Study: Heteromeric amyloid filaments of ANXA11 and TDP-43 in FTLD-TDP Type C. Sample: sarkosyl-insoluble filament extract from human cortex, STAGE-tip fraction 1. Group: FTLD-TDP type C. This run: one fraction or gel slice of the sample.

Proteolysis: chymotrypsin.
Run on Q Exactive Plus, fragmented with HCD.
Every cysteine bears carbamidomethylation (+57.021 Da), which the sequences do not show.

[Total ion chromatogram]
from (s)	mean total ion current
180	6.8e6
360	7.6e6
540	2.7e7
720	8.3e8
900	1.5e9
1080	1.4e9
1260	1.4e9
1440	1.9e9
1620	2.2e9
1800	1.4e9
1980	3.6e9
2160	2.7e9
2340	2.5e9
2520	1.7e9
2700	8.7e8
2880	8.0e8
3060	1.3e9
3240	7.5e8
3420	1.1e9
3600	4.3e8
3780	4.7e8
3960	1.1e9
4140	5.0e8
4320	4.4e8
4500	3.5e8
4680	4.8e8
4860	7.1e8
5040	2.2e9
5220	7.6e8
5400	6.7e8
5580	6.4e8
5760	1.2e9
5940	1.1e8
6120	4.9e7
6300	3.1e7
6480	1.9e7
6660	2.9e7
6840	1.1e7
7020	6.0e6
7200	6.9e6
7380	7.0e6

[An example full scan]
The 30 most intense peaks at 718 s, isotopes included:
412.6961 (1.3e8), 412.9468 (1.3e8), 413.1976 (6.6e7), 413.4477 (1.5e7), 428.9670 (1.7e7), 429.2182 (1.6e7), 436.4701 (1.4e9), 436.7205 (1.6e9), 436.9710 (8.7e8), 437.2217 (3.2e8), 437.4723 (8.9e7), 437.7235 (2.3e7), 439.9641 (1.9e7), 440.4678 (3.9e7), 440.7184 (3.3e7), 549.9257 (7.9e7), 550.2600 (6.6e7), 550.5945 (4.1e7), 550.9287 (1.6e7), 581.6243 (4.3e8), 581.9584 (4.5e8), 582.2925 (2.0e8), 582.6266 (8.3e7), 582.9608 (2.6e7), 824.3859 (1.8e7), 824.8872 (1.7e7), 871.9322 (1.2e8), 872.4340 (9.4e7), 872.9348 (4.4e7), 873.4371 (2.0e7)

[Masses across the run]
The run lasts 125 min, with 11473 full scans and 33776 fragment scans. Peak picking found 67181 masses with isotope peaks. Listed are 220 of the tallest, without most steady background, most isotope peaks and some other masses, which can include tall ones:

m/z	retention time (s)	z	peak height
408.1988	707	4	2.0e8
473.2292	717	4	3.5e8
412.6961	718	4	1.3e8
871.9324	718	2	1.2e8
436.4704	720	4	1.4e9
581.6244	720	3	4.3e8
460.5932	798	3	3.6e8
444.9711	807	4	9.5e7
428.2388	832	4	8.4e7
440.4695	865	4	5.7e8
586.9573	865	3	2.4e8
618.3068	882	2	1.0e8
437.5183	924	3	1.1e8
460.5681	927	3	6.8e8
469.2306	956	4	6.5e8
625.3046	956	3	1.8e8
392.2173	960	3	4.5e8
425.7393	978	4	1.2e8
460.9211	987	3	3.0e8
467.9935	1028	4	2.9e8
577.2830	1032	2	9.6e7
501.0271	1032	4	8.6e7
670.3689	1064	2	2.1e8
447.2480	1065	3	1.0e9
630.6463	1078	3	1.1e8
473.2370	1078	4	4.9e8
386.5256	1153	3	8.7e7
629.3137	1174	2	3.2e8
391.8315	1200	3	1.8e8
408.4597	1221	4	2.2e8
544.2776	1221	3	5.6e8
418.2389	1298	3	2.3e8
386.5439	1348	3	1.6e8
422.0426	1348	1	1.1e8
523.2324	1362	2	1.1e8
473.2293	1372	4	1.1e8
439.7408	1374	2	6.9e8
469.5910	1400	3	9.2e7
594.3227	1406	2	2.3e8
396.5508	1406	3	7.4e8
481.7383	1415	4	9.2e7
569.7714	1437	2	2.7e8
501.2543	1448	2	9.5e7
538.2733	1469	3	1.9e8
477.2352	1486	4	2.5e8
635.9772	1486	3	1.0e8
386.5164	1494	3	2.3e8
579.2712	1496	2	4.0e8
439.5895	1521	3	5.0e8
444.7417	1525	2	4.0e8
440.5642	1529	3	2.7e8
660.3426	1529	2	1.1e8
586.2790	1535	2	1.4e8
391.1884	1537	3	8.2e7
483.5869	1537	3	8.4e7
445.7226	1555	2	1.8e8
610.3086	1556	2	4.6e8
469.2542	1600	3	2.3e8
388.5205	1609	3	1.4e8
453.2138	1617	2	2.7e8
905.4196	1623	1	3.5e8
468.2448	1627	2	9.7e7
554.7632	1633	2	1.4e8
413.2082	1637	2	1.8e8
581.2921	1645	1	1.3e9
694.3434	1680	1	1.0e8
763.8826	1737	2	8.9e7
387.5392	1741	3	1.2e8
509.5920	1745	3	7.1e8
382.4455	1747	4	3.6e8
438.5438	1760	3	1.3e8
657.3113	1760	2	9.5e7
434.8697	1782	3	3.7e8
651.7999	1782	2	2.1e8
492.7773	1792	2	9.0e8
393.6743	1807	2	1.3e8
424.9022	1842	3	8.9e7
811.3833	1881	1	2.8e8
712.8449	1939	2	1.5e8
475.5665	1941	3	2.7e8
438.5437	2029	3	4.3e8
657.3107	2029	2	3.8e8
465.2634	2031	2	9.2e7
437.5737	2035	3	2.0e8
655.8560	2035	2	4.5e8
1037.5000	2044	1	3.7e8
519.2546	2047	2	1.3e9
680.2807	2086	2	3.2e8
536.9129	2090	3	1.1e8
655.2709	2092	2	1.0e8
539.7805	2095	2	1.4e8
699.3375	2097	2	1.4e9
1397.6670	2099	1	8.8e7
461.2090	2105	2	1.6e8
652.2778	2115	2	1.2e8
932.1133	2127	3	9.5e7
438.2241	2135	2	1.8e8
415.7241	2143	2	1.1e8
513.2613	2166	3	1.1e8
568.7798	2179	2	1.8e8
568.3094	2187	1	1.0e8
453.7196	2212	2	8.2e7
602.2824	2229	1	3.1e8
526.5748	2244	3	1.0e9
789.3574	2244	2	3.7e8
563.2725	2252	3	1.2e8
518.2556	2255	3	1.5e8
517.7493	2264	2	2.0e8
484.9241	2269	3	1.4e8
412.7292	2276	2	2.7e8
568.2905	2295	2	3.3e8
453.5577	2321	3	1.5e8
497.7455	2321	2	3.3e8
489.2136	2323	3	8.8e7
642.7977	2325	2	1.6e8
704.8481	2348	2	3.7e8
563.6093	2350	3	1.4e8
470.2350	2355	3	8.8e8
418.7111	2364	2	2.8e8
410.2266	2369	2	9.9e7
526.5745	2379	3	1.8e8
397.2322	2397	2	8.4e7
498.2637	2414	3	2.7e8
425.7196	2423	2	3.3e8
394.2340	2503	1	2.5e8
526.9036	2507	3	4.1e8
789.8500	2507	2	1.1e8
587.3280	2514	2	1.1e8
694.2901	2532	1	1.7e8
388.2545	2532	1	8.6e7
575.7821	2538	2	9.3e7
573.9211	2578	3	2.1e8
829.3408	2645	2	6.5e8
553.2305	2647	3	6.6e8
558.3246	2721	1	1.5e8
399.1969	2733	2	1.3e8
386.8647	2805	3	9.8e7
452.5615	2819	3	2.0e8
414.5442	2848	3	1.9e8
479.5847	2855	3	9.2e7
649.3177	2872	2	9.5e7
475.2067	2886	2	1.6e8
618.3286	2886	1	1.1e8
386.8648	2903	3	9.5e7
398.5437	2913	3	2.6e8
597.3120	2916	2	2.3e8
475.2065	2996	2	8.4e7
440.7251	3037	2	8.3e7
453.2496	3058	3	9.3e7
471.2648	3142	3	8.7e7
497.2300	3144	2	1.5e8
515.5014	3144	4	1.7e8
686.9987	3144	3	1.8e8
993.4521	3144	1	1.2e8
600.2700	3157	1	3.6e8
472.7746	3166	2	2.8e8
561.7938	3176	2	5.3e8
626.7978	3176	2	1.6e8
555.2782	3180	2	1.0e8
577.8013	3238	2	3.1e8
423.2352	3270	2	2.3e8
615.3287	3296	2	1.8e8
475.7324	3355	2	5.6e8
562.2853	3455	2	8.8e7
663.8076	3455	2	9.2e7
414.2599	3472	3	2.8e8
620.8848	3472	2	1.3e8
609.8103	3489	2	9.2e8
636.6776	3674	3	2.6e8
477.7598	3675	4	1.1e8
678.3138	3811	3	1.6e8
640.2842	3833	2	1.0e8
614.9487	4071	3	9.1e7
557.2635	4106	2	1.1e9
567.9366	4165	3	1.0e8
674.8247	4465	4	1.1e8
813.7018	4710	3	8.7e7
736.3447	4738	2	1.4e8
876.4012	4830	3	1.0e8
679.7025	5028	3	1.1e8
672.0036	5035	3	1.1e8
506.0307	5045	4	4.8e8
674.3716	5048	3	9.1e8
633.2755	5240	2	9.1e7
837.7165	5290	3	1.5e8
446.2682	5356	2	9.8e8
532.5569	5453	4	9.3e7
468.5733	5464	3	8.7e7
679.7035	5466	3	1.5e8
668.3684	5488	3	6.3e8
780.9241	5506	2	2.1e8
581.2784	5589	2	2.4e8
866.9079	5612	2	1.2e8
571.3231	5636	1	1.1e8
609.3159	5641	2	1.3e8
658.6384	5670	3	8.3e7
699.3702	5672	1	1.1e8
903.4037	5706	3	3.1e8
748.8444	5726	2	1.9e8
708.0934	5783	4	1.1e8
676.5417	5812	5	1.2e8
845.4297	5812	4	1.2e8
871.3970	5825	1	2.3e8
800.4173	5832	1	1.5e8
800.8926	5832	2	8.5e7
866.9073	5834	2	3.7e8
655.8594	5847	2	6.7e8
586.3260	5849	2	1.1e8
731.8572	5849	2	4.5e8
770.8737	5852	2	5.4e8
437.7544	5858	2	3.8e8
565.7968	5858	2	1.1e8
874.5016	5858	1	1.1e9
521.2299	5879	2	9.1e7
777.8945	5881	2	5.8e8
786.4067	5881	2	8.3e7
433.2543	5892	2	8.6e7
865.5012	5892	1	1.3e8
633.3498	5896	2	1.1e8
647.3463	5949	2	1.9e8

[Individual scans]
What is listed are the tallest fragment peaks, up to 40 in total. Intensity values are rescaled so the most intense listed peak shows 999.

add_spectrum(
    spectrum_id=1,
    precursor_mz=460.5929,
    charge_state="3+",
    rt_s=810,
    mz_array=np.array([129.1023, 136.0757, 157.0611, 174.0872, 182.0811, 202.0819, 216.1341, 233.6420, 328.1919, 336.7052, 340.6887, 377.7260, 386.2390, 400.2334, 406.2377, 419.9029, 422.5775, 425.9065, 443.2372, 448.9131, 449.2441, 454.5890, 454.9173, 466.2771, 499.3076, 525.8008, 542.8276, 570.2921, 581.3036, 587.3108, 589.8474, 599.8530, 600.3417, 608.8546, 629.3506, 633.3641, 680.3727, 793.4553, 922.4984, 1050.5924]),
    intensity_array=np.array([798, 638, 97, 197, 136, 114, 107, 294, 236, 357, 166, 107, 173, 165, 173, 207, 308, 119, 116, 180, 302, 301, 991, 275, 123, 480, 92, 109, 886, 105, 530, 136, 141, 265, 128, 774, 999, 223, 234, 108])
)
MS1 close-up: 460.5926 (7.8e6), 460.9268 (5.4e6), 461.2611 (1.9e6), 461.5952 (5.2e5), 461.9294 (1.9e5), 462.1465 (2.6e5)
Potential peptides: {"NSKKEIVDRKY": "99%"}
Protein: Myelin-associated oligodendrocyte basic protein (MOBP, Q13875)
Annotated peaks: 680.3727 -> y5, 454.9173 -> precursor-NH3^3, 581.3036 -> y4, 633.3641 -> y10^2, 136.0757 -> immonium Y, 589.8474 -> y9^2, 525.8008 -> y8^2, 422.5775 -> y10^3, 454.5890 -> precursor-H2O^3, 233.6420 -> y3^2, 466.2771 -> y3, 922.4984 -> y7, 793.4553 -> y6, 174.0872 -> a2, 386.2390 -> KKE internal, 340.6887 -> y5^2, 400.2334 -> b7^2, 182.0811 -> y1, 599.8530 -> b10^2, 202.0819 -> b2, 570.2921 -> b5-NH3, 1050.5924 -> y8, 216.1341 -> SK internal, 587.3108 -> b5

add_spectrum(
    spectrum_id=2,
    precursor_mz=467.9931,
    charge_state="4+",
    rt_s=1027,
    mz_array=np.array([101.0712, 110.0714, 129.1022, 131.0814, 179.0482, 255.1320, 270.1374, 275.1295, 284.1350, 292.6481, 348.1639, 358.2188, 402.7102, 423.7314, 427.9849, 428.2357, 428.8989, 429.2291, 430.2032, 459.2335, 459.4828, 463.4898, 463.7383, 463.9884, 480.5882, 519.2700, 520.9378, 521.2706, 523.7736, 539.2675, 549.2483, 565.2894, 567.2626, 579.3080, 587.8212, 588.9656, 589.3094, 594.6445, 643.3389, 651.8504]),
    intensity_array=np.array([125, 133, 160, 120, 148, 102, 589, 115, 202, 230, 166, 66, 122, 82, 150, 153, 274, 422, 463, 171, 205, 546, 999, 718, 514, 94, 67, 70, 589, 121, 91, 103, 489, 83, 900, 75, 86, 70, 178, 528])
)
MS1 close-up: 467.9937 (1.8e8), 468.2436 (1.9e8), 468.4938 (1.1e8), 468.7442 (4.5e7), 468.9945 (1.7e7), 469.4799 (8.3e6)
Potential peptides: {"SARDHQKLEREARIC": "99%"}
Protein: Calcium/calmodulin-dependent protein kinase type II subunit alpha (CAMK2A, Q9UQM7) (or a close relative)
Annotated peaks: 463.7383 -> precursor-NH3^4, 587.8212 -> y9^2, 463.9884 -> precursor-NH3^4 13C, 523.7736 -> y8^2, 463.4898 -> precursor-H2O^4, 651.8504 -> y10^2, 480.5882 -> y11^3, 567.2626 -> b5, 430.2032 -> b4, 284.1350 -> b5^2, 643.3389 -> y10-NH3^2, 348.1639 -> b6^2, 179.0482 -> y1, 110.0714 -> immonium H, 101.0712 -> immonium Q, 402.7102 -> y6^2, 539.2675 -> a5, 131.0814 -> a2, 275.1295 -> b5-H2O^2, 519.2700 -> y4, 549.2483 -> b5-H2O, 579.3080 -> y9-NH3^2, 594.6445 -> y14^3

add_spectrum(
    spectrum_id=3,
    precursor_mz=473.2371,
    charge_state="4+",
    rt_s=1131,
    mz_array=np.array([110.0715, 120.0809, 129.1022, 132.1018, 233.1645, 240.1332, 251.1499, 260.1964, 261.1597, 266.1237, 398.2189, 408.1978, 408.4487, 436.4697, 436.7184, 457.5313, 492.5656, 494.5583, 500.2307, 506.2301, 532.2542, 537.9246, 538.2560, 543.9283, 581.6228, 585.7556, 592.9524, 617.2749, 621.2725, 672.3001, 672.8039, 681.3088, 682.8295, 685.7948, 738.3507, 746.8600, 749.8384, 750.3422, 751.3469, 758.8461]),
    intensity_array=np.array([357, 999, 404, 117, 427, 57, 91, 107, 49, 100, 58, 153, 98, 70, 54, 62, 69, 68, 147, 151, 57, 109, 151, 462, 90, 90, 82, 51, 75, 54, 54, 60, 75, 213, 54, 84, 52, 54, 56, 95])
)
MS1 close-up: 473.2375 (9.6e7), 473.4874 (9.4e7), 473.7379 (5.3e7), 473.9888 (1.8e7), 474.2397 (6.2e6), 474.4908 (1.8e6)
Potential peptides: {"FLHQSHEEREHAEKL": "99%"}
Protein: Ferritin heavy chain (FTH1, P02794)
Annotated peaks: 120.0809 -> immonium F, 543.9283 -> y13^3, 233.1645 -> a2, 110.0715 -> immonium H, 408.1978 -> y13^4, 132.1018 -> y1, 260.1964 -> y2, 266.1237 -> HQ internal, 408.4487 -> y13^4 13C, 251.1499 -> LH internal, 581.6228 -> y14^3, 746.8600 -> y12^2, 682.8295 -> y11^2, 436.4697 -> y14^4, 398.2189 -> b3, 751.3469 -> b12^2, 436.7184 -> y14^4 13C, 738.3507 -> y12-NH3^2, 261.1597 -> b2

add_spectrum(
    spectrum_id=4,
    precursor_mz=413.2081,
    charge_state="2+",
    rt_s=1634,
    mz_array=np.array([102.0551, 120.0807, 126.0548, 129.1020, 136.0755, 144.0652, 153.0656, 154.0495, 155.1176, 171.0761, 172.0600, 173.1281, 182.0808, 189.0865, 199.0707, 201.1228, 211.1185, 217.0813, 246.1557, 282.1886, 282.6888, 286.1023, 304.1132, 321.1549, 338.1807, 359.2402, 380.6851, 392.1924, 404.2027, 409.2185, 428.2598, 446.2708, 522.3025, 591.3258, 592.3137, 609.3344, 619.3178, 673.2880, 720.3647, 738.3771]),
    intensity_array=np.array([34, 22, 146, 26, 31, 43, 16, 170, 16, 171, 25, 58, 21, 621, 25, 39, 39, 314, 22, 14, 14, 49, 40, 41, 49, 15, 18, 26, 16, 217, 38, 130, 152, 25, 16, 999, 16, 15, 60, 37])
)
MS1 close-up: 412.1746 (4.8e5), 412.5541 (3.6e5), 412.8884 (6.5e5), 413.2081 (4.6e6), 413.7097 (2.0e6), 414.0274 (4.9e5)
Potential peptides: {"SESLARY": "99%"}
Protein: Rab GDP dissociation inhibitor alpha (GDI1, P31150) (or a close relative)
Annotated peaks: 609.3344 -> y5, 189.0865 -> a2, 217.0813 -> b2, 409.2185 -> y3, 522.3025 -> y4, 720.3647 -> y6-H2O, 173.1281 -> SL-CO internal, 338.1807 -> y2, 286.1023 -> b3-H2O, 321.1549 -> y2-NH3, 304.1132 -> b3, 201.1228 -> SL internal, 428.2598 -> SLAR internal, 738.3771 -> y6, 102.0551 -> immonium E, 136.0755 -> immonium Y, 392.1924 -> y3-NH3, 199.0707 -> b2-H2O, 591.3258 -> y5-H2O, 182.0808 -> y1, 592.3137 -> y5-NH3, 404.2027 -> precursor-H2O^2

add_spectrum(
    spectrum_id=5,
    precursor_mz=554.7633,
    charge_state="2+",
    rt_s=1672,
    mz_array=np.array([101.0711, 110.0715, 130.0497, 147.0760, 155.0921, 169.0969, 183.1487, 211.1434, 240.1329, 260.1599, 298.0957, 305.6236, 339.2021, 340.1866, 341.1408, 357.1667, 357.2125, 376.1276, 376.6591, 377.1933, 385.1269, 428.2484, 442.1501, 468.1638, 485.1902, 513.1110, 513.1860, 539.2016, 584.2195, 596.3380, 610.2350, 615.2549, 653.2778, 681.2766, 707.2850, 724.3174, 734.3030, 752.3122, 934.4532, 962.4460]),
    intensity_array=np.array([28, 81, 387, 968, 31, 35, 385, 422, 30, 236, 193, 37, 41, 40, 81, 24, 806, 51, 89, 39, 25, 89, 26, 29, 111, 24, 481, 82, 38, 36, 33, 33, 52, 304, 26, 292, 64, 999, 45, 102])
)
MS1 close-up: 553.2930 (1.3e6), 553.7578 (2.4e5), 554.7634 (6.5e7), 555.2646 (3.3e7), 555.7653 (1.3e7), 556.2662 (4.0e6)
Potential peptides: {"HCSGAPAAPLQ": "99%"}
Protein: Calcium/calmodulin-dependent protein kinase type II subunit gamma (CAMK2G, Q13555)
Annotated peaks: 752.3122 -> b8, 147.0760 -> y1, 357.2125 -> y3, 513.1860 -> b5, 211.1434 -> PL internal, 130.0497 -> y1-NH3, 183.1487 -> PL-CO internal, 681.2766 -> b7, 724.3174 -> a8, 260.1599 -> y2, 298.0957 -> b2, 485.1902 -> a5, 962.4460 -> b10, 376.6591 -> b8^2, 428.2484 -> y4, 110.0715 -> immonium H, 341.1408 -> b7^2, 734.3030 -> b8-H2O, 653.2778 -> a7, 376.1276 -> CSGA internal, 934.4532 -> a10, 339.2021 -> y3-H2O, 340.1866 -> y3-NH3, 305.6236 -> b6^2, 596.3380 -> y6, 169.0969 -> AP internal, 610.2350 -> b6, 240.1329 -> APA internal, 101.0711 -> immonium Q, 442.1501 -> b4, 385.1269 -> b3

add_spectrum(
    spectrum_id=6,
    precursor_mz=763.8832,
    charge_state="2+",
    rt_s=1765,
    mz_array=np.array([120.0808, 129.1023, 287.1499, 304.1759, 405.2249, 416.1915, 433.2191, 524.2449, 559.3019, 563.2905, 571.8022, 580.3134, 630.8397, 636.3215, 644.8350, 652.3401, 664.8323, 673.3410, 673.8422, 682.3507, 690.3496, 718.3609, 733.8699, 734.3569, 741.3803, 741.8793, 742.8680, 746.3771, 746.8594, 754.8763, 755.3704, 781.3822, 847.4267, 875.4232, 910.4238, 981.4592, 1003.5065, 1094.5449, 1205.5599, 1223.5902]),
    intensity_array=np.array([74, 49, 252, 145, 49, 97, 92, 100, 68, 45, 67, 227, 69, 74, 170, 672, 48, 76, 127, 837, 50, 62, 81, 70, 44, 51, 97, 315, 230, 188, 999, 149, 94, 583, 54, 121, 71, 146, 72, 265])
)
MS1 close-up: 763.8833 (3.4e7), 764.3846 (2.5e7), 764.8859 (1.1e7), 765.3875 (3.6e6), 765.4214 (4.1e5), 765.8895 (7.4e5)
Potential peptides: {"FRELAEEKREGY": "99%"}
Protein: Ferritin light chain (FTL, P02792)
Annotated peaks: 755.3704 -> precursor-NH3^2, 652.3401 -> y5, 875.4232 -> b7, 746.3771 -> b6, 1223.5902 -> y10, 287.1499 -> b2-NH3, 580.3134 -> b9^2, 754.8763 -> precursor-H2O^2, 644.8350 -> b10^2, 781.3822 -> y6, 1094.5449 -> y9, 304.1759 -> b2, 981.4592 -> y8, 524.2449 -> y4, 416.1915 -> b3-NH3, 847.4267 -> a7, 433.2191 -> b3, 673.3410 -> b11^2, 120.0808 -> immonium F, 636.3215 -> b10-NH3^2, 571.8022 -> b9-NH3^2, 910.4238 -> y7, 690.3496 -> y11^2, 405.2249 -> a3, 664.8323 -> b11-NH3^2

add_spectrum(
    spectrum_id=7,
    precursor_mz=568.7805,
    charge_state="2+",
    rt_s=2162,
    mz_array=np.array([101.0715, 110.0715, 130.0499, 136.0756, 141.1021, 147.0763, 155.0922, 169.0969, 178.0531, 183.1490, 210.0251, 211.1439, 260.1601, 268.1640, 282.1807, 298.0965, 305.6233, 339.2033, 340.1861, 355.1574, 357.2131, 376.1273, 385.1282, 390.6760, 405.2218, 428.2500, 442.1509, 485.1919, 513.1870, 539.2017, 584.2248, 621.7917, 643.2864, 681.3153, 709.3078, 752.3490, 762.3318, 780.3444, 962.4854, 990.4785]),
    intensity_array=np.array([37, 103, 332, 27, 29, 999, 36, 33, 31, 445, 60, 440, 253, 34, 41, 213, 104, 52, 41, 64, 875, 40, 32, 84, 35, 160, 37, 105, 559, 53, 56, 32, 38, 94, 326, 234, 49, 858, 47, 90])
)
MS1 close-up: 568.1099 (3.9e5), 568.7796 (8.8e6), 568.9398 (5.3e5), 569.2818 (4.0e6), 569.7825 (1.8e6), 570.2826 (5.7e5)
Potential peptides: {"HCSGAPVAPLQ": "99%"}
Protein: Calcium/calmodulin-dependent protein kinase type II subunit beta (CAMK2B, Q13554)
Annotated peaks: 147.0763 -> y1, 357.2131 -> y3, 780.3444 -> b8, 513.1870 -> b5, 183.1490 -> PL-CO internal, 211.1439 -> PL internal, 130.0499 -> y1-NH3, 709.3078 -> b7, 260.1601 -> y2, 752.3490 -> a8, 298.0965 -> b2, 428.2500 -> y4, 485.1919 -> a5, 305.6233 -> b6^2, 110.0715 -> immonium H, 681.3153 -> a7, 990.4785 -> b10, 390.6760 -> b8^2, 355.1574 -> b7^2, 339.2033 -> y3-H2O, 762.3318 -> b8-H2O, 962.4854 -> a10, 282.1807 -> APL internal, 340.1861 -> y3-NH3, 376.1273 -> CSGA internal, 101.0715 -> immonium Q, 442.1509 -> b4, 268.1640 -> APV internal, 169.0969 -> AP internal, 385.1282 -> b3, 141.1021 -> AP-CO internal

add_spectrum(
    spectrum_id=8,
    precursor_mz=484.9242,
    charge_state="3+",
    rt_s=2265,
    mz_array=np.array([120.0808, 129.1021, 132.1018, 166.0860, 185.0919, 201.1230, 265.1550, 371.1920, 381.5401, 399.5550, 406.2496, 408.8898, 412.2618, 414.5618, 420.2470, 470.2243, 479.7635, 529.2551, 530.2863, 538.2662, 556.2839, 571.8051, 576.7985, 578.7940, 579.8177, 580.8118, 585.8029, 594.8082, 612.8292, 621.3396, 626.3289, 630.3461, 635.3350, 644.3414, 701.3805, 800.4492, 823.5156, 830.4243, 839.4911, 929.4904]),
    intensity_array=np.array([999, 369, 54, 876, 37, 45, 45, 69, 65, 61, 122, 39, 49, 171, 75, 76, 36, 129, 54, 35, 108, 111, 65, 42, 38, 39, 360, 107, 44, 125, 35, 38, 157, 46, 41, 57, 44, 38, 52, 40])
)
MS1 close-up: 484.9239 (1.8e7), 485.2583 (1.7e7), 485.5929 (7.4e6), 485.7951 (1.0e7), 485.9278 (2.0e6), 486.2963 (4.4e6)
Potential peptides: {"ETKESKKEDLVF": "90%"}
Protein: Cofilin-1 (CFL1, P23528) (or a close relative)
Annotated peaks: 120.0808 -> immonium F, 166.0860 -> y1, 585.8029 -> b10-H2O^2, 635.3350 -> b11-H2O^2, 594.8082 -> b10^2, 470.2243 -> b4-H2O, 644.3414 -> b11^2, 265.1550 -> y2, 538.2662 -> b9^2

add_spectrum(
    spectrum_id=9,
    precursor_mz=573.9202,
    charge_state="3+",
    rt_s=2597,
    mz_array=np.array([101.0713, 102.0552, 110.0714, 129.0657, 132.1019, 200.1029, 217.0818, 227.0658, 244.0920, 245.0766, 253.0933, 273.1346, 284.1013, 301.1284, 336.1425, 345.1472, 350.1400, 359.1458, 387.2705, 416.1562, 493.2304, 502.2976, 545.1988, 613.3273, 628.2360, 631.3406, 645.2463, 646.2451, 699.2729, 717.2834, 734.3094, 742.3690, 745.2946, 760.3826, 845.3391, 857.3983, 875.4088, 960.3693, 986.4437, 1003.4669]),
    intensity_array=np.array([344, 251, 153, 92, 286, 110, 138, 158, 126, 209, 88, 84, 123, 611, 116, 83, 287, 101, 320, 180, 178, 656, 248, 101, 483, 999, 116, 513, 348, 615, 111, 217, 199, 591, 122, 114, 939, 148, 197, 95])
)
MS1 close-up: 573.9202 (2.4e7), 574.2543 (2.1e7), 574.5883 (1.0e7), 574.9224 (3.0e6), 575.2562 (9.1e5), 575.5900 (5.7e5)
Potential peptides: {"YHDETAQDEEDRVL": "99%"}
Protein: Pleckstrin homology domain-containing family B member 1 (PLEKHB1, Q9UF11)
Annotated peaks: 631.3406 -> y5, 875.4088 -> y7, 502.2976 -> y4, 717.2834 -> b6, 301.1284 -> b2, 760.3826 -> y6, 646.2451 -> b5, 628.2360 -> b5-H2O, 699.2729 -> b6-H2O, 101.0713 -> immonium Q, 387.2705 -> y3, 350.1400 -> b6-H2O^2, 132.1019 -> y1, 102.0552 -> immonium E, 545.1988 -> b4, 742.3690 -> y6-H2O, 245.0766 -> DE internal, 745.2946 -> b12^2, 986.4437 -> y8-NH3, 416.1562 -> b3, 493.2304 -> y8-H2O^2, 227.0658 -> DE-H2O internal, 110.0714 -> immonium H, 960.3693 -> b8, 217.0818 -> DE-CO internal, 244.0920 -> QD internal, 845.3391 -> b7, 857.3983 -> y7-H2O, 200.1029 -> AQ internal, 613.3273 -> y5-H2O, 359.1458 -> b6^2, 1003.4669 -> y8, 253.0933 -> HD internal, 273.1346 -> a2

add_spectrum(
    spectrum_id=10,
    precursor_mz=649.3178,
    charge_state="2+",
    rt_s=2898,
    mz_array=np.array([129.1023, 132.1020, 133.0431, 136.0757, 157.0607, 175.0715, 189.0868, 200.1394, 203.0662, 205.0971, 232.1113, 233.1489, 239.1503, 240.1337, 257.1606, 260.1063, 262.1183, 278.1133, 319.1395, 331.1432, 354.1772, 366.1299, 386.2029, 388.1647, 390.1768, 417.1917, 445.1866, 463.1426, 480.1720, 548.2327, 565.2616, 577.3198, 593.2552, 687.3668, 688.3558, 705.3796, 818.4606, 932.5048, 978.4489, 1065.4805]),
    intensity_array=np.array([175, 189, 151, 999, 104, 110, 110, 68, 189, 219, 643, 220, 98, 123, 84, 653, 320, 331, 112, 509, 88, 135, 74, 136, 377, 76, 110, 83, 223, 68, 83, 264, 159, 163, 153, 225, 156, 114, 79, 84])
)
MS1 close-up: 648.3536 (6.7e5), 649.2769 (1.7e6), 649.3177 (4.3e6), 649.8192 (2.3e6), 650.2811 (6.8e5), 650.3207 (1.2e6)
Potential peptides: {"SDYNIQKESTL": "99%"}
Protein: Ubiquitin-ribosomal protein eS31 fusion protein (RPS27A, P62979) (or a close relative)
Annotated peaks: 136.0757 -> immonium Y, 278.1133 -> YN internal, 577.3198 -> y5, 705.3796 -> y6, 480.1720 -> b4, 233.1489 -> y2, 132.1020 -> y1, 203.0662 -> b2, 687.3668 -> y6-H2O, 593.2552 -> b5, 818.4606 -> y7, 688.3558 -> y6-NH3, 366.1299 -> b3, 932.5048 -> y8, 175.0715 -> a2, 189.0868 -> ST internal, 257.1606 -> QK internal, 1065.4805 -> b9, 463.1426 -> b4-NH3, 565.2616 -> a5, 978.4489 -> b8, 386.2029 -> QKE internal

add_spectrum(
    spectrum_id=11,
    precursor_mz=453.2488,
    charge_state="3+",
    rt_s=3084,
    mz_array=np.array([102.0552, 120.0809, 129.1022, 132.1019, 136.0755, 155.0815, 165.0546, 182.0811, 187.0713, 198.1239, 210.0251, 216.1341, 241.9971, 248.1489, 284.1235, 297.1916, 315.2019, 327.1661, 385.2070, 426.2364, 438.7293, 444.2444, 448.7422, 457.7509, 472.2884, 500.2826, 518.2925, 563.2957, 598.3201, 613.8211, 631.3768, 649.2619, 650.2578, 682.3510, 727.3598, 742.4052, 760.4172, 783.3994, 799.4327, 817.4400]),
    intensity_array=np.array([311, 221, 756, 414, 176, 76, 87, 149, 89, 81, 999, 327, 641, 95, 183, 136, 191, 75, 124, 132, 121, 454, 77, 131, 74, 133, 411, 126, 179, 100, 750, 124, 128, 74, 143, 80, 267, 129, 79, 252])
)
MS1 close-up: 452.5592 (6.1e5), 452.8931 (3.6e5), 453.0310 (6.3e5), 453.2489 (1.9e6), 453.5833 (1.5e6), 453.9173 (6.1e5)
Potential peptides: {"SKVEPGELRETL": "99%"}
Protein: Hyaluronan and proteoglycan link protein 2 (HAPLN2, Q9GZV7)
Annotated peaks: 631.3768 -> y5, 444.2444 -> b4, 132.1019 -> y1, 518.2925 -> y4, 216.1341 -> b2, 102.0552 -> immonium E, 760.4172 -> y6, 817.4400 -> y7, 315.2019 -> b3, 284.1235 -> EPG internal, 598.3201 -> b6, 727.3598 -> b7, 297.1916 -> b3-H2O, 500.2826 -> y4-H2O, 426.2364 -> b4-H2O, 457.7509 -> y8^2, 563.2957 -> b10^2, 613.8211 -> b11^2, 187.0713 -> GE internal, 198.1239 -> b2-H2O, 742.4052 -> y6-H2O, 799.4327 -> y7-H2O, 448.7422 -> y8-H2O^2, 155.0815 -> PG internal, 682.3510 -> PGELRE internal

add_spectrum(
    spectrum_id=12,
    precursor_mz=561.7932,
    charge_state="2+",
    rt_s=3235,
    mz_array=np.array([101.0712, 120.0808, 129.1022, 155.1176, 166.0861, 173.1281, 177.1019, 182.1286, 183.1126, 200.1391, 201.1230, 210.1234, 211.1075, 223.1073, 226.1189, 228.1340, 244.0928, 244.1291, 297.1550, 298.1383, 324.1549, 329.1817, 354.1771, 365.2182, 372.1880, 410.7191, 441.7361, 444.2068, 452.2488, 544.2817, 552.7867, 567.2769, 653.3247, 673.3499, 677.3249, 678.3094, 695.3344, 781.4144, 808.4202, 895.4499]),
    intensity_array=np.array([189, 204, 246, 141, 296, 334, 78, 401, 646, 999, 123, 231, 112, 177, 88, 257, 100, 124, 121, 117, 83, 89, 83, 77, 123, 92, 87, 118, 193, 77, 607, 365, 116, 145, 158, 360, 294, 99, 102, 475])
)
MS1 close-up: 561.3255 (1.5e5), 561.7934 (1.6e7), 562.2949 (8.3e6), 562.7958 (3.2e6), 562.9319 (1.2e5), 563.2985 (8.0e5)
Potential peptides: {"QVSLQDKTGF": "99%"}
Protein: Chymotrypsinogen A (P00766, Bos taurus) (or a close relative), a common contaminant
Annotated peaks: 200.1391 -> a2, 183.1126 -> SL-H2O internal, 552.7867 -> precursor-H2O^2, 895.4499 -> y8, 567.2769 -> y5, 678.3094 -> y6-NH3, 173.1281 -> SL-CO internal, 166.0861 -> y1, 695.3344 -> y6, 228.1340 -> b2, 210.1234 -> b2-H2O, 120.0808 -> immonium F, 452.2488 -> y4, 101.0712 -> a1, 223.1073 -> y2, 677.3249 -> y6-H2O, 244.1291 -> DK internal, 201.1230 -> SL internal, 372.1880 -> QDK internal, 297.1550 -> b3-H2O, 444.2068 -> SLQD internal, 298.1383 -> b3-NH3, 653.3247 -> b6-H2O, 211.1075 -> b2-NH3, 808.4202 -> y7, 244.0928 -> QD internal, 781.4144 -> b7-H2O, 329.1817 -> SLQ internal, 441.7361 -> b8-H2O^2, 324.1549 -> y3

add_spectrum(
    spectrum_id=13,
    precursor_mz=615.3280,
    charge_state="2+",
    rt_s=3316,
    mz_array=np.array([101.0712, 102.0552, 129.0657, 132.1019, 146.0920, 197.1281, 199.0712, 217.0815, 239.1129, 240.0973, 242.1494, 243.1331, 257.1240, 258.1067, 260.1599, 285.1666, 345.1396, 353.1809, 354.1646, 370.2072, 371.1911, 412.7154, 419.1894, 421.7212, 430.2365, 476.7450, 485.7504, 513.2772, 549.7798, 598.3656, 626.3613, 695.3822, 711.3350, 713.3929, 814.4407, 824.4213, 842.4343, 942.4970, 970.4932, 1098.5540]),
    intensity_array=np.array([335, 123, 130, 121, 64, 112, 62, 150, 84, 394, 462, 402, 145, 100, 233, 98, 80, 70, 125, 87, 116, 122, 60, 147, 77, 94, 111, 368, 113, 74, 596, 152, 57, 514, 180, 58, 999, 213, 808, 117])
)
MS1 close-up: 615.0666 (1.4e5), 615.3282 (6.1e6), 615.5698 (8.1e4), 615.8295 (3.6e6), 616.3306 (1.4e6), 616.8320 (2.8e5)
Potential peptides: {"GARVELSEQQL": "99%"}
Protein: 2',3'-cyclic-nucleotide 3'-phosphodiesterase (CNP, P09543)
Annotated peaks: 842.4343 -> b8, 970.4932 -> b9, 626.3613 -> b6, 713.3929 -> b7, 242.1494 -> y2-H2O, 243.1331 -> y2-NH3, 240.0973 -> EQ-H2O internal, 513.2772 -> b5, 101.0712 -> a2, 260.1599 -> y2, 942.4970 -> a9, 814.4407 -> a8, 695.3822 -> b7-H2O, 217.0815 -> SE internal, 421.7212 -> b8^2, 257.1240 -> QQ internal, 129.0657 -> b2, 102.0552 -> immonium E, 412.7154 -> b8-H2O^2, 132.1019 -> y1, 1098.5540 -> b10, 371.1911 -> y3-NH3, 549.7798 -> b10^2, 485.7504 -> b9^2, 258.1067 -> EQ internal, 285.1666 -> b3, 476.7450 -> b9-H2O^2, 370.2072 -> y3-H2O, 345.1396 -> SEQ internal, 598.3656 -> a6, 199.0712 -> SE-H2O internal, 824.4213 -> b8-H2O

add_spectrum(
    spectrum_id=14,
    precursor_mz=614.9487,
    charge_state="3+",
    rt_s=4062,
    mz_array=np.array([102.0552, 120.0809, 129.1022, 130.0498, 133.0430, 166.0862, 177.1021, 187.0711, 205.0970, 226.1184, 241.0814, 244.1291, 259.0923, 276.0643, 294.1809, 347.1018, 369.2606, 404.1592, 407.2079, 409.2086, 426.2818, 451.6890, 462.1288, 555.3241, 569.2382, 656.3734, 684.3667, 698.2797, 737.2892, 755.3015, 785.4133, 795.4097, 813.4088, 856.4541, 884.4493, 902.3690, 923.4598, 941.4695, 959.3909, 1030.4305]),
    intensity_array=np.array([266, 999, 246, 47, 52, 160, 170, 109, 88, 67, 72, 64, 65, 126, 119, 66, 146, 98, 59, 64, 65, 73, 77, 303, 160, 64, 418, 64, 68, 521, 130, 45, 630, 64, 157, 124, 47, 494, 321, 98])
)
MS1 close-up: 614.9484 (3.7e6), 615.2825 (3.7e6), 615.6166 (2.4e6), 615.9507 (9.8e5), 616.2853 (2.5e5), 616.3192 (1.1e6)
Potential peptides: {"RLVGEEEAGFGECDKF": "99%"}
Protein: Endonuclease domain-containing 1 protein (ENDOD1, O94919)
Annotated peaks: 120.0809 -> immonium F, 813.4088 -> b7, 755.3015 -> y6, 941.4695 -> b9, 684.3667 -> b6, 959.3909 -> y8, 555.3241 -> b5, 102.0552 -> immonium E, 177.1021 -> GF-CO internal, 569.2382 -> y4, 166.0862 -> y1, 884.4493 -> b8, 369.2606 -> b3, 785.4133 -> a7, 276.0643 -> CD internal, 902.3690 -> y7, 294.1809 -> y2, 187.0711 -> GE internal, 404.1592 -> CDK internal, 1030.4305 -> y9, 205.0970 -> GF internal, 462.1288 -> GECD internal, 451.6890 -> y7^2, 241.0814 -> EE-H2O internal, 737.2892 -> y6-H2O, 347.1018 -> GEC internal, 426.2818 -> b4, 259.0923 -> EE internal, 856.4541 -> a8, 698.2797 -> y5, 244.1291 -> DK internal, 656.3734 -> a6, 409.2086 -> y3, 407.2079 -> b7^2, 133.0430 -> immonium C(cam), 923.4598 -> b9-H2O

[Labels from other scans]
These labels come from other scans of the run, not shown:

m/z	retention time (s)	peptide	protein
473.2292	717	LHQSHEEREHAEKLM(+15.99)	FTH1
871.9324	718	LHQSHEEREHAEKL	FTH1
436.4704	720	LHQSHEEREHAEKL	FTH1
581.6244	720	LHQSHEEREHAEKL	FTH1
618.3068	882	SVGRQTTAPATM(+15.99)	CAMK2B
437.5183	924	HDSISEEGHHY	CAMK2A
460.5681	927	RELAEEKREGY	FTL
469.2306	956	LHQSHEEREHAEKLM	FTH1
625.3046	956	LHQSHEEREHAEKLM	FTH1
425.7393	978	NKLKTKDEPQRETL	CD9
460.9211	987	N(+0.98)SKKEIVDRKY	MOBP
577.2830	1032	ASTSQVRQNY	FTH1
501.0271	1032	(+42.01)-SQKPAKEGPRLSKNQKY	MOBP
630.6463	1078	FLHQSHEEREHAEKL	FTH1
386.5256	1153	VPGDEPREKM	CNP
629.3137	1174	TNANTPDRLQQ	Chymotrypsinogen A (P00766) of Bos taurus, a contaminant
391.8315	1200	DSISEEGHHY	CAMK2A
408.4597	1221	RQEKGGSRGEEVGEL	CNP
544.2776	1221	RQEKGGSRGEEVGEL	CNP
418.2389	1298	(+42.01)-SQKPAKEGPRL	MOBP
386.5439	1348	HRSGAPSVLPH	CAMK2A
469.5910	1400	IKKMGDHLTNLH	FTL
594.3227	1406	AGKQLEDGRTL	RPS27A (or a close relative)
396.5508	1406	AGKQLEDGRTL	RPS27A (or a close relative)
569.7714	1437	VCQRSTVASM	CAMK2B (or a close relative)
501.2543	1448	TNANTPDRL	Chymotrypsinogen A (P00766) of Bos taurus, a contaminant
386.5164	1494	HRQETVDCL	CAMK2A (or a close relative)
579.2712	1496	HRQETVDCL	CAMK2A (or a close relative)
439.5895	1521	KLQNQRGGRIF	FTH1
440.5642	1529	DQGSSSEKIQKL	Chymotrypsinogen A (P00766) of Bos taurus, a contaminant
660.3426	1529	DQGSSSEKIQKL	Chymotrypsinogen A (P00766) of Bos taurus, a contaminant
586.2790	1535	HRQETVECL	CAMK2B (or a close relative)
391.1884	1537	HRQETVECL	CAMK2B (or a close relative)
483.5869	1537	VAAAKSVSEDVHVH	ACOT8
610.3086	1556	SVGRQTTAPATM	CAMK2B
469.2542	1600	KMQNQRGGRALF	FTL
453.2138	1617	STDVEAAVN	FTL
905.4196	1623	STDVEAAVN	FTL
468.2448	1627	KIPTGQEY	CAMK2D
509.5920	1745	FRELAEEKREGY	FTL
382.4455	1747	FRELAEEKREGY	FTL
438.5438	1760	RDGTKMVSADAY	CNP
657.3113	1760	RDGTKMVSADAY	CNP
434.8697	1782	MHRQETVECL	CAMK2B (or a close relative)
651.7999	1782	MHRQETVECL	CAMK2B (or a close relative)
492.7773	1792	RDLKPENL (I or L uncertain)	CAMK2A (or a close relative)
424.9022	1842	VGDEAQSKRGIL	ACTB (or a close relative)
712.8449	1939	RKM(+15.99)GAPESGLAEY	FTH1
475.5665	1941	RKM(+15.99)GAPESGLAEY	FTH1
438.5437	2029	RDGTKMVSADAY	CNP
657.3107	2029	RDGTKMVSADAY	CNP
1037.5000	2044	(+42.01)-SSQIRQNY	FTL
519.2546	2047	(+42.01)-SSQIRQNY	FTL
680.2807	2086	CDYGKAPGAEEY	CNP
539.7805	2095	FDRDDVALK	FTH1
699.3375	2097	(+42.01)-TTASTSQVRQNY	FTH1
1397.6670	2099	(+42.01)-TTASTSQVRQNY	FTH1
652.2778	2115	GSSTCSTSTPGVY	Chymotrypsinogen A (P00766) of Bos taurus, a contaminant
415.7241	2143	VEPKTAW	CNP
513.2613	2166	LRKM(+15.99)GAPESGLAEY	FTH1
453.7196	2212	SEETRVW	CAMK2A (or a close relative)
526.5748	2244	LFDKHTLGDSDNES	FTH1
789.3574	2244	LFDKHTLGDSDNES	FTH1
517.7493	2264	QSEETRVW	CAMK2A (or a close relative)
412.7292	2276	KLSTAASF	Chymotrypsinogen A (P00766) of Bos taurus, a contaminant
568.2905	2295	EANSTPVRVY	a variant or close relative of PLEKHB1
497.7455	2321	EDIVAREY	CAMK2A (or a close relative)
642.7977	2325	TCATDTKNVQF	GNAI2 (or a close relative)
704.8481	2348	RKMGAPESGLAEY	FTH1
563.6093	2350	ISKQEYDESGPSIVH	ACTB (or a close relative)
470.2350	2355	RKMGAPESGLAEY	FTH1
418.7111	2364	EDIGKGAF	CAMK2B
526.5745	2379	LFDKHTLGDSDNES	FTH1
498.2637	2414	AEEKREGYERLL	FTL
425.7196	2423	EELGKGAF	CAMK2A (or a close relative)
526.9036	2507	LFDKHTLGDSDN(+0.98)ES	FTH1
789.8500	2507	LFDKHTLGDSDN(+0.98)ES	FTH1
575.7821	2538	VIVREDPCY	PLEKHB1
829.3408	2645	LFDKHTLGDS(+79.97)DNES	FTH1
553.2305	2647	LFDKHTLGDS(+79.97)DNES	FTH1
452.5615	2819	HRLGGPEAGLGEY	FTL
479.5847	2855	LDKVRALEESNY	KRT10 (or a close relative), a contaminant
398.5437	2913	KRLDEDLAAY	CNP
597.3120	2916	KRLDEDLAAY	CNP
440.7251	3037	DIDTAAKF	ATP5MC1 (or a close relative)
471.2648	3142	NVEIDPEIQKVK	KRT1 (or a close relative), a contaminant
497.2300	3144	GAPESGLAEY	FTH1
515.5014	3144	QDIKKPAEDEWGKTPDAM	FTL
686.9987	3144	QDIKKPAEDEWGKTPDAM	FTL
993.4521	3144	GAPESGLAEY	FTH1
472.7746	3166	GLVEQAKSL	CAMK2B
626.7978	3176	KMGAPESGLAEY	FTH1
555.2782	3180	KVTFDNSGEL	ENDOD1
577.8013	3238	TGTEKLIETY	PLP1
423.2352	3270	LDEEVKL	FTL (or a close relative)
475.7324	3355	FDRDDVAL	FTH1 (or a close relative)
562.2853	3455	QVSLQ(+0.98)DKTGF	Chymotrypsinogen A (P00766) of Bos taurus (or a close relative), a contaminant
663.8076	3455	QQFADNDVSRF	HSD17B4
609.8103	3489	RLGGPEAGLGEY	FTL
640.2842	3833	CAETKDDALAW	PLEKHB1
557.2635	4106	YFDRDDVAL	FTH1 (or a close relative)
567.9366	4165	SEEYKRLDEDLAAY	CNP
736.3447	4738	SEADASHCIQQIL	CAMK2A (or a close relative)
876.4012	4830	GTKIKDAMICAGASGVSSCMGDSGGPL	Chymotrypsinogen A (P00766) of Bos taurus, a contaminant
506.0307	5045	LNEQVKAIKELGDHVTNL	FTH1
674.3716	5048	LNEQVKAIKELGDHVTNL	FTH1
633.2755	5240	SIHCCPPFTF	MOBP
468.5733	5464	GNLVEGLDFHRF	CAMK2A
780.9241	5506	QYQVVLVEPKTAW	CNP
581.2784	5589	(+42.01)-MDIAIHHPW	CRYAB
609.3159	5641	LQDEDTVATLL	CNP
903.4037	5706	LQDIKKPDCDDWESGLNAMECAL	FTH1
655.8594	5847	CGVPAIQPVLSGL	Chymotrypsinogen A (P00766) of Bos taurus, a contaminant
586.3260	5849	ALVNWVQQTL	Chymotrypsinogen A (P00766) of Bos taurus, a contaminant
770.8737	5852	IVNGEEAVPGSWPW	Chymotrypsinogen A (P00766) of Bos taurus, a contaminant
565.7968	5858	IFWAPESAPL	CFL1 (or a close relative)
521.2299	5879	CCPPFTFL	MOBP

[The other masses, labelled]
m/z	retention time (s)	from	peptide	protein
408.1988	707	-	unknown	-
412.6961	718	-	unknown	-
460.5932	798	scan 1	NSKKEIVDRKY	MOBP
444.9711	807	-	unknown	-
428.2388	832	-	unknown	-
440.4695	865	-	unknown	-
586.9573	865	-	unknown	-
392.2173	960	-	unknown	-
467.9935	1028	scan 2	SARDHQKLEREARIC	CAMK2A (or a close relative)
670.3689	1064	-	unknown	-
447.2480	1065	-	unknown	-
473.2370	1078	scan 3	FLHQSHEEREHAEKL	FTH1
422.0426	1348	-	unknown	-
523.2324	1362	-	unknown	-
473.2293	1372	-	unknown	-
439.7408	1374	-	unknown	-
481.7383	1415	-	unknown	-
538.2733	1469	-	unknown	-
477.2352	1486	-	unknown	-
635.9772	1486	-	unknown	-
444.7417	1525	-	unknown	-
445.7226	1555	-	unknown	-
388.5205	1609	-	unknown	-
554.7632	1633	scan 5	HCSGAPAAPLQ	CAMK2G
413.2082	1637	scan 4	SESLARY	GDI1 (or a close relative)
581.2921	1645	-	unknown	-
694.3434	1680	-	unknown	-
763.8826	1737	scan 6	FRELAEEKREGY	FTL
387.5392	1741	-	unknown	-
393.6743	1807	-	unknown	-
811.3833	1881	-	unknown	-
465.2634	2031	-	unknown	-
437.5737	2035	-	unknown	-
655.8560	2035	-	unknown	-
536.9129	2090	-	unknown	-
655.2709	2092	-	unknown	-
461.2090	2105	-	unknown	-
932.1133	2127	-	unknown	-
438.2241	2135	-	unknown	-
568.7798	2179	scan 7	HCSGAPVAPLQ	CAMK2B
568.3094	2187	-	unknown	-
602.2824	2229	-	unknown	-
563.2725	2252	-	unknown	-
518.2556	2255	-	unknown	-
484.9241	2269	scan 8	ETKESKKEDLVF	CFL1 (or a close relative)
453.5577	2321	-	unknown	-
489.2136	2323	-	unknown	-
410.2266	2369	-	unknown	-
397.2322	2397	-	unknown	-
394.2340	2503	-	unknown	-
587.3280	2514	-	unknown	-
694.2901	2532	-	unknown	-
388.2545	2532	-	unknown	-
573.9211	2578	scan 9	YHDETAQDEEDRVL	PLEKHB1
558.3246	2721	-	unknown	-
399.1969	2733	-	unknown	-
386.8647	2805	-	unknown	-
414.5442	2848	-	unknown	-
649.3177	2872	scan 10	SDYNIQKESTL	RPS27A (or a close relative)
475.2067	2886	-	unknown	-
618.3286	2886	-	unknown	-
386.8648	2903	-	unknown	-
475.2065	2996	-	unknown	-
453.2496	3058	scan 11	SKVEPGELRETL	HAPLN2
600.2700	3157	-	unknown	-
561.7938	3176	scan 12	QVSLQDKTGF	Chymotrypsinogen A (P00766) of Bos taurus (or a close relative), a contaminant
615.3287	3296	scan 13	GARVELSEQQL	CNP
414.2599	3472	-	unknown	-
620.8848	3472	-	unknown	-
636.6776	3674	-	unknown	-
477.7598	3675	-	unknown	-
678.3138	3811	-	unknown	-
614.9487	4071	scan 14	RLVGEEEAGFGECDKF	ENDOD1
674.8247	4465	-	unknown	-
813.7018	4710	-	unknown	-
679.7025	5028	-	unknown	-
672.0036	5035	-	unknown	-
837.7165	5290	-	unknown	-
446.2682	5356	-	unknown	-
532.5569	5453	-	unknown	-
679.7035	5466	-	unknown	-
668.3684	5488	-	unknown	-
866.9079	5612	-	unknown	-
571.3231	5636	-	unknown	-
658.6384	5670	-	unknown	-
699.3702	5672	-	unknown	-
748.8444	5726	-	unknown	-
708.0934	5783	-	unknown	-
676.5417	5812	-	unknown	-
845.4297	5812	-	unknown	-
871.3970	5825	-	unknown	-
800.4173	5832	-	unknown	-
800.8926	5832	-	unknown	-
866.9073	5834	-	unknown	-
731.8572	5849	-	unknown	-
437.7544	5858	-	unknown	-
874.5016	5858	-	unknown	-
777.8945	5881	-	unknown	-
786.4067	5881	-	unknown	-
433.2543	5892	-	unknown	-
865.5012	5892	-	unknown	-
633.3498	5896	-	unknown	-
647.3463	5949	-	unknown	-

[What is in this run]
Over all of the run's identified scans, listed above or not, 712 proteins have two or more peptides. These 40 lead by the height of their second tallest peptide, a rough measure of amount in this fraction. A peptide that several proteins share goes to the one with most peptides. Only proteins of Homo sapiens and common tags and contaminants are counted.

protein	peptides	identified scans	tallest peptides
Ferritin heavy chain (FTH1, P02794)	102	522	1.4e9 1.4e9 1.1e9
Ferritin light chain (FTL, P02792)	64	185	1.3e9 9.2e8 7.1e8
Chymotrypsinogen A (P00766, Bos taurus), a common contaminant	72	151	6.7e8 5.4e8 5.3e8
2',3'-cyclic-nucleotide 3'-phosphodiesterase (CNP, P09543)	101	329	5.6e8 4.3e8 3.2e8
Calcium/calmodulin-dependent protein kinase type II subunit alpha (CAMK2A, Q9UQM7)	117	233	9.0e8 4.0e8 3.3e8
Calcium/calmodulin-dependent protein kinase type II subunit beta (CAMK2B, Q13554)	59	107	4.6e8 3.7e8 2.8e8
Myelin-associated oligodendrocyte basic protein (MOBP, Q13875)	21	60	3.6e8 2.3e8 9.1e7
Pleckstrin homology domain-containing family B member 1 (PLEKHB1, Q9UF11)	42	129	3.3e8 2.1e8 1.0e8
Ubiquitin-ribosomal protein eS31 fusion protein (RPS27A, P62979)	26	73	7.4e8 1.3e8 9.5e7
Cofilin-1 (CFL1, P23528)	14	20	1.4e8 1.1e8 1.0e7
Endonuclease domain-containing 1 protein (ENDOD1, O94919)	26	47	1.0e8 9.1e7 3.2e7
Actin, cytoplasmic 1 (ACTB, P60709) (or a close relative)	68	150	1.4e8 8.9e7 7.4e7
Myelin basic protein (MBP, P02686)	24	77	9.7e7 7.4e7 6.8e7
Keratin, type I cytoskeletal 10 (KRT10, P13645), a common contaminant	49	81	9.2e7 6.2e7 4.4e7
Carbonyl reductase [NADPH] 1 (CBR1, P16152)	20	29	7.3e7 6.2e7 5.8e7
Fascin (FSCN1, Q16658)	36	55	7.7e7 5.8e7 3.2e7
Keratin, type II cytoskeletal 1 (KRT1, P04264), a common contaminant	38	61	8.7e7 5.7e7 5.4e7
Alpha-crystallin B chain (CRYAB, P02511)	18	33	2.4e8 5.7e7 2.8e7
Sterol carrier protein 2 (SCP2, P22307)	28	39	5.9e7 5.6e7 3.1e7
Guanine nucleotide-binding protein G(I)/G(S)/G(T) subunit beta-1 (GNB1, P62873)	16	49	5.7e7 5.5e7 4.9e7
Hyaluronan and proteoglycan link protein 2 (HAPLN2, Q9GZV7)	22	44	9.3e7 5.5e7 4.4e7
Calcium/calmodulin-dependent protein kinase type II subunit delta (CAMK2D, Q13557)	14	20	9.7e7 5.1e7 6.8e6
Tubulin alpha-1A chain (TUBA1A, Q71U36) (or a close relative)	40	63	7.7e7 5.0e7 4.5e7
Guanine nucleotide-binding protein G(i) subunit alpha-2 (GNAI2, P04899)	24	40	1.6e8 4.8e7 2.7e7
Tubulin beta-4A chain (TUBB4A, P04350)	24	42	6.7e7 4.6e7 3.5e7
Myelin proteolipid protein (PLP1, P60201)	41	75	3.1e8 3.8e7 3.2e7
Acyl-coenzyme A thioesterase 8 (ACOT8, O14734)	19	24	8.4e7 3.8e7 3.2e7
Calcium/calmodulin-dependent protein kinase type II subunit gamma (CAMK2G, Q13555)	29	50	1.4e8 3.6e7 3.4e7
Alpha-internexin (INA, Q16352)	29	42	3.8e7 3.2e7 2.0e7
Glyceraldehyde-3-phosphate dehydrogenase (GAPDH, P04406)	29	48	9.0e7 3.0e7 2.6e7
Heterogeneous nuclear ribonucleoprotein D0 (HNRNPD, Q14103)	6	11	2.7e7 2.7e7 1.6e7
Guanine nucleotide-binding protein G(I)/G(S)/G(T) subunit beta-2 (GNB2, P62879)	29	60	5.6e7 2.6e7 2.3e7
Major prion protein (PRNP, P04156)	21	39	3.1e7 2.6e7 1.2e7
Neurofilament light polypeptide (NEFL, P07196)	26	34	3.2e7 2.6e7 2.4e7
Heat shock-related 70 kDa protein 2 (HSPA2, P54652)	27	42	2.6e7 2.4e7 2.2e7
Peroxisomal multifunctional enzyme type 2 (HSD17B4, P51659)	40	60	9.2e7 2.3e7 2.1e7
ATP synthase F(0) complex subunit C1, mitochondrial (ATP5MC1, P05496) (or a close relative)	4	10	8.3e7 2.2e7 1.2e7
Keratin, type I cytoskeletal 9 (KRT9, P35527), a common contaminant	31	38	6.1e7 1.9e7 1.7e7
Dihydropyrimidinase-related protein 2 (DPYSL2, Q16555)	22	36	3.2e7 1.9e7 1.5e7
Claudin-11 (CLDN11, O75508)	12	29	3.5e7 1.9e7 1.1e7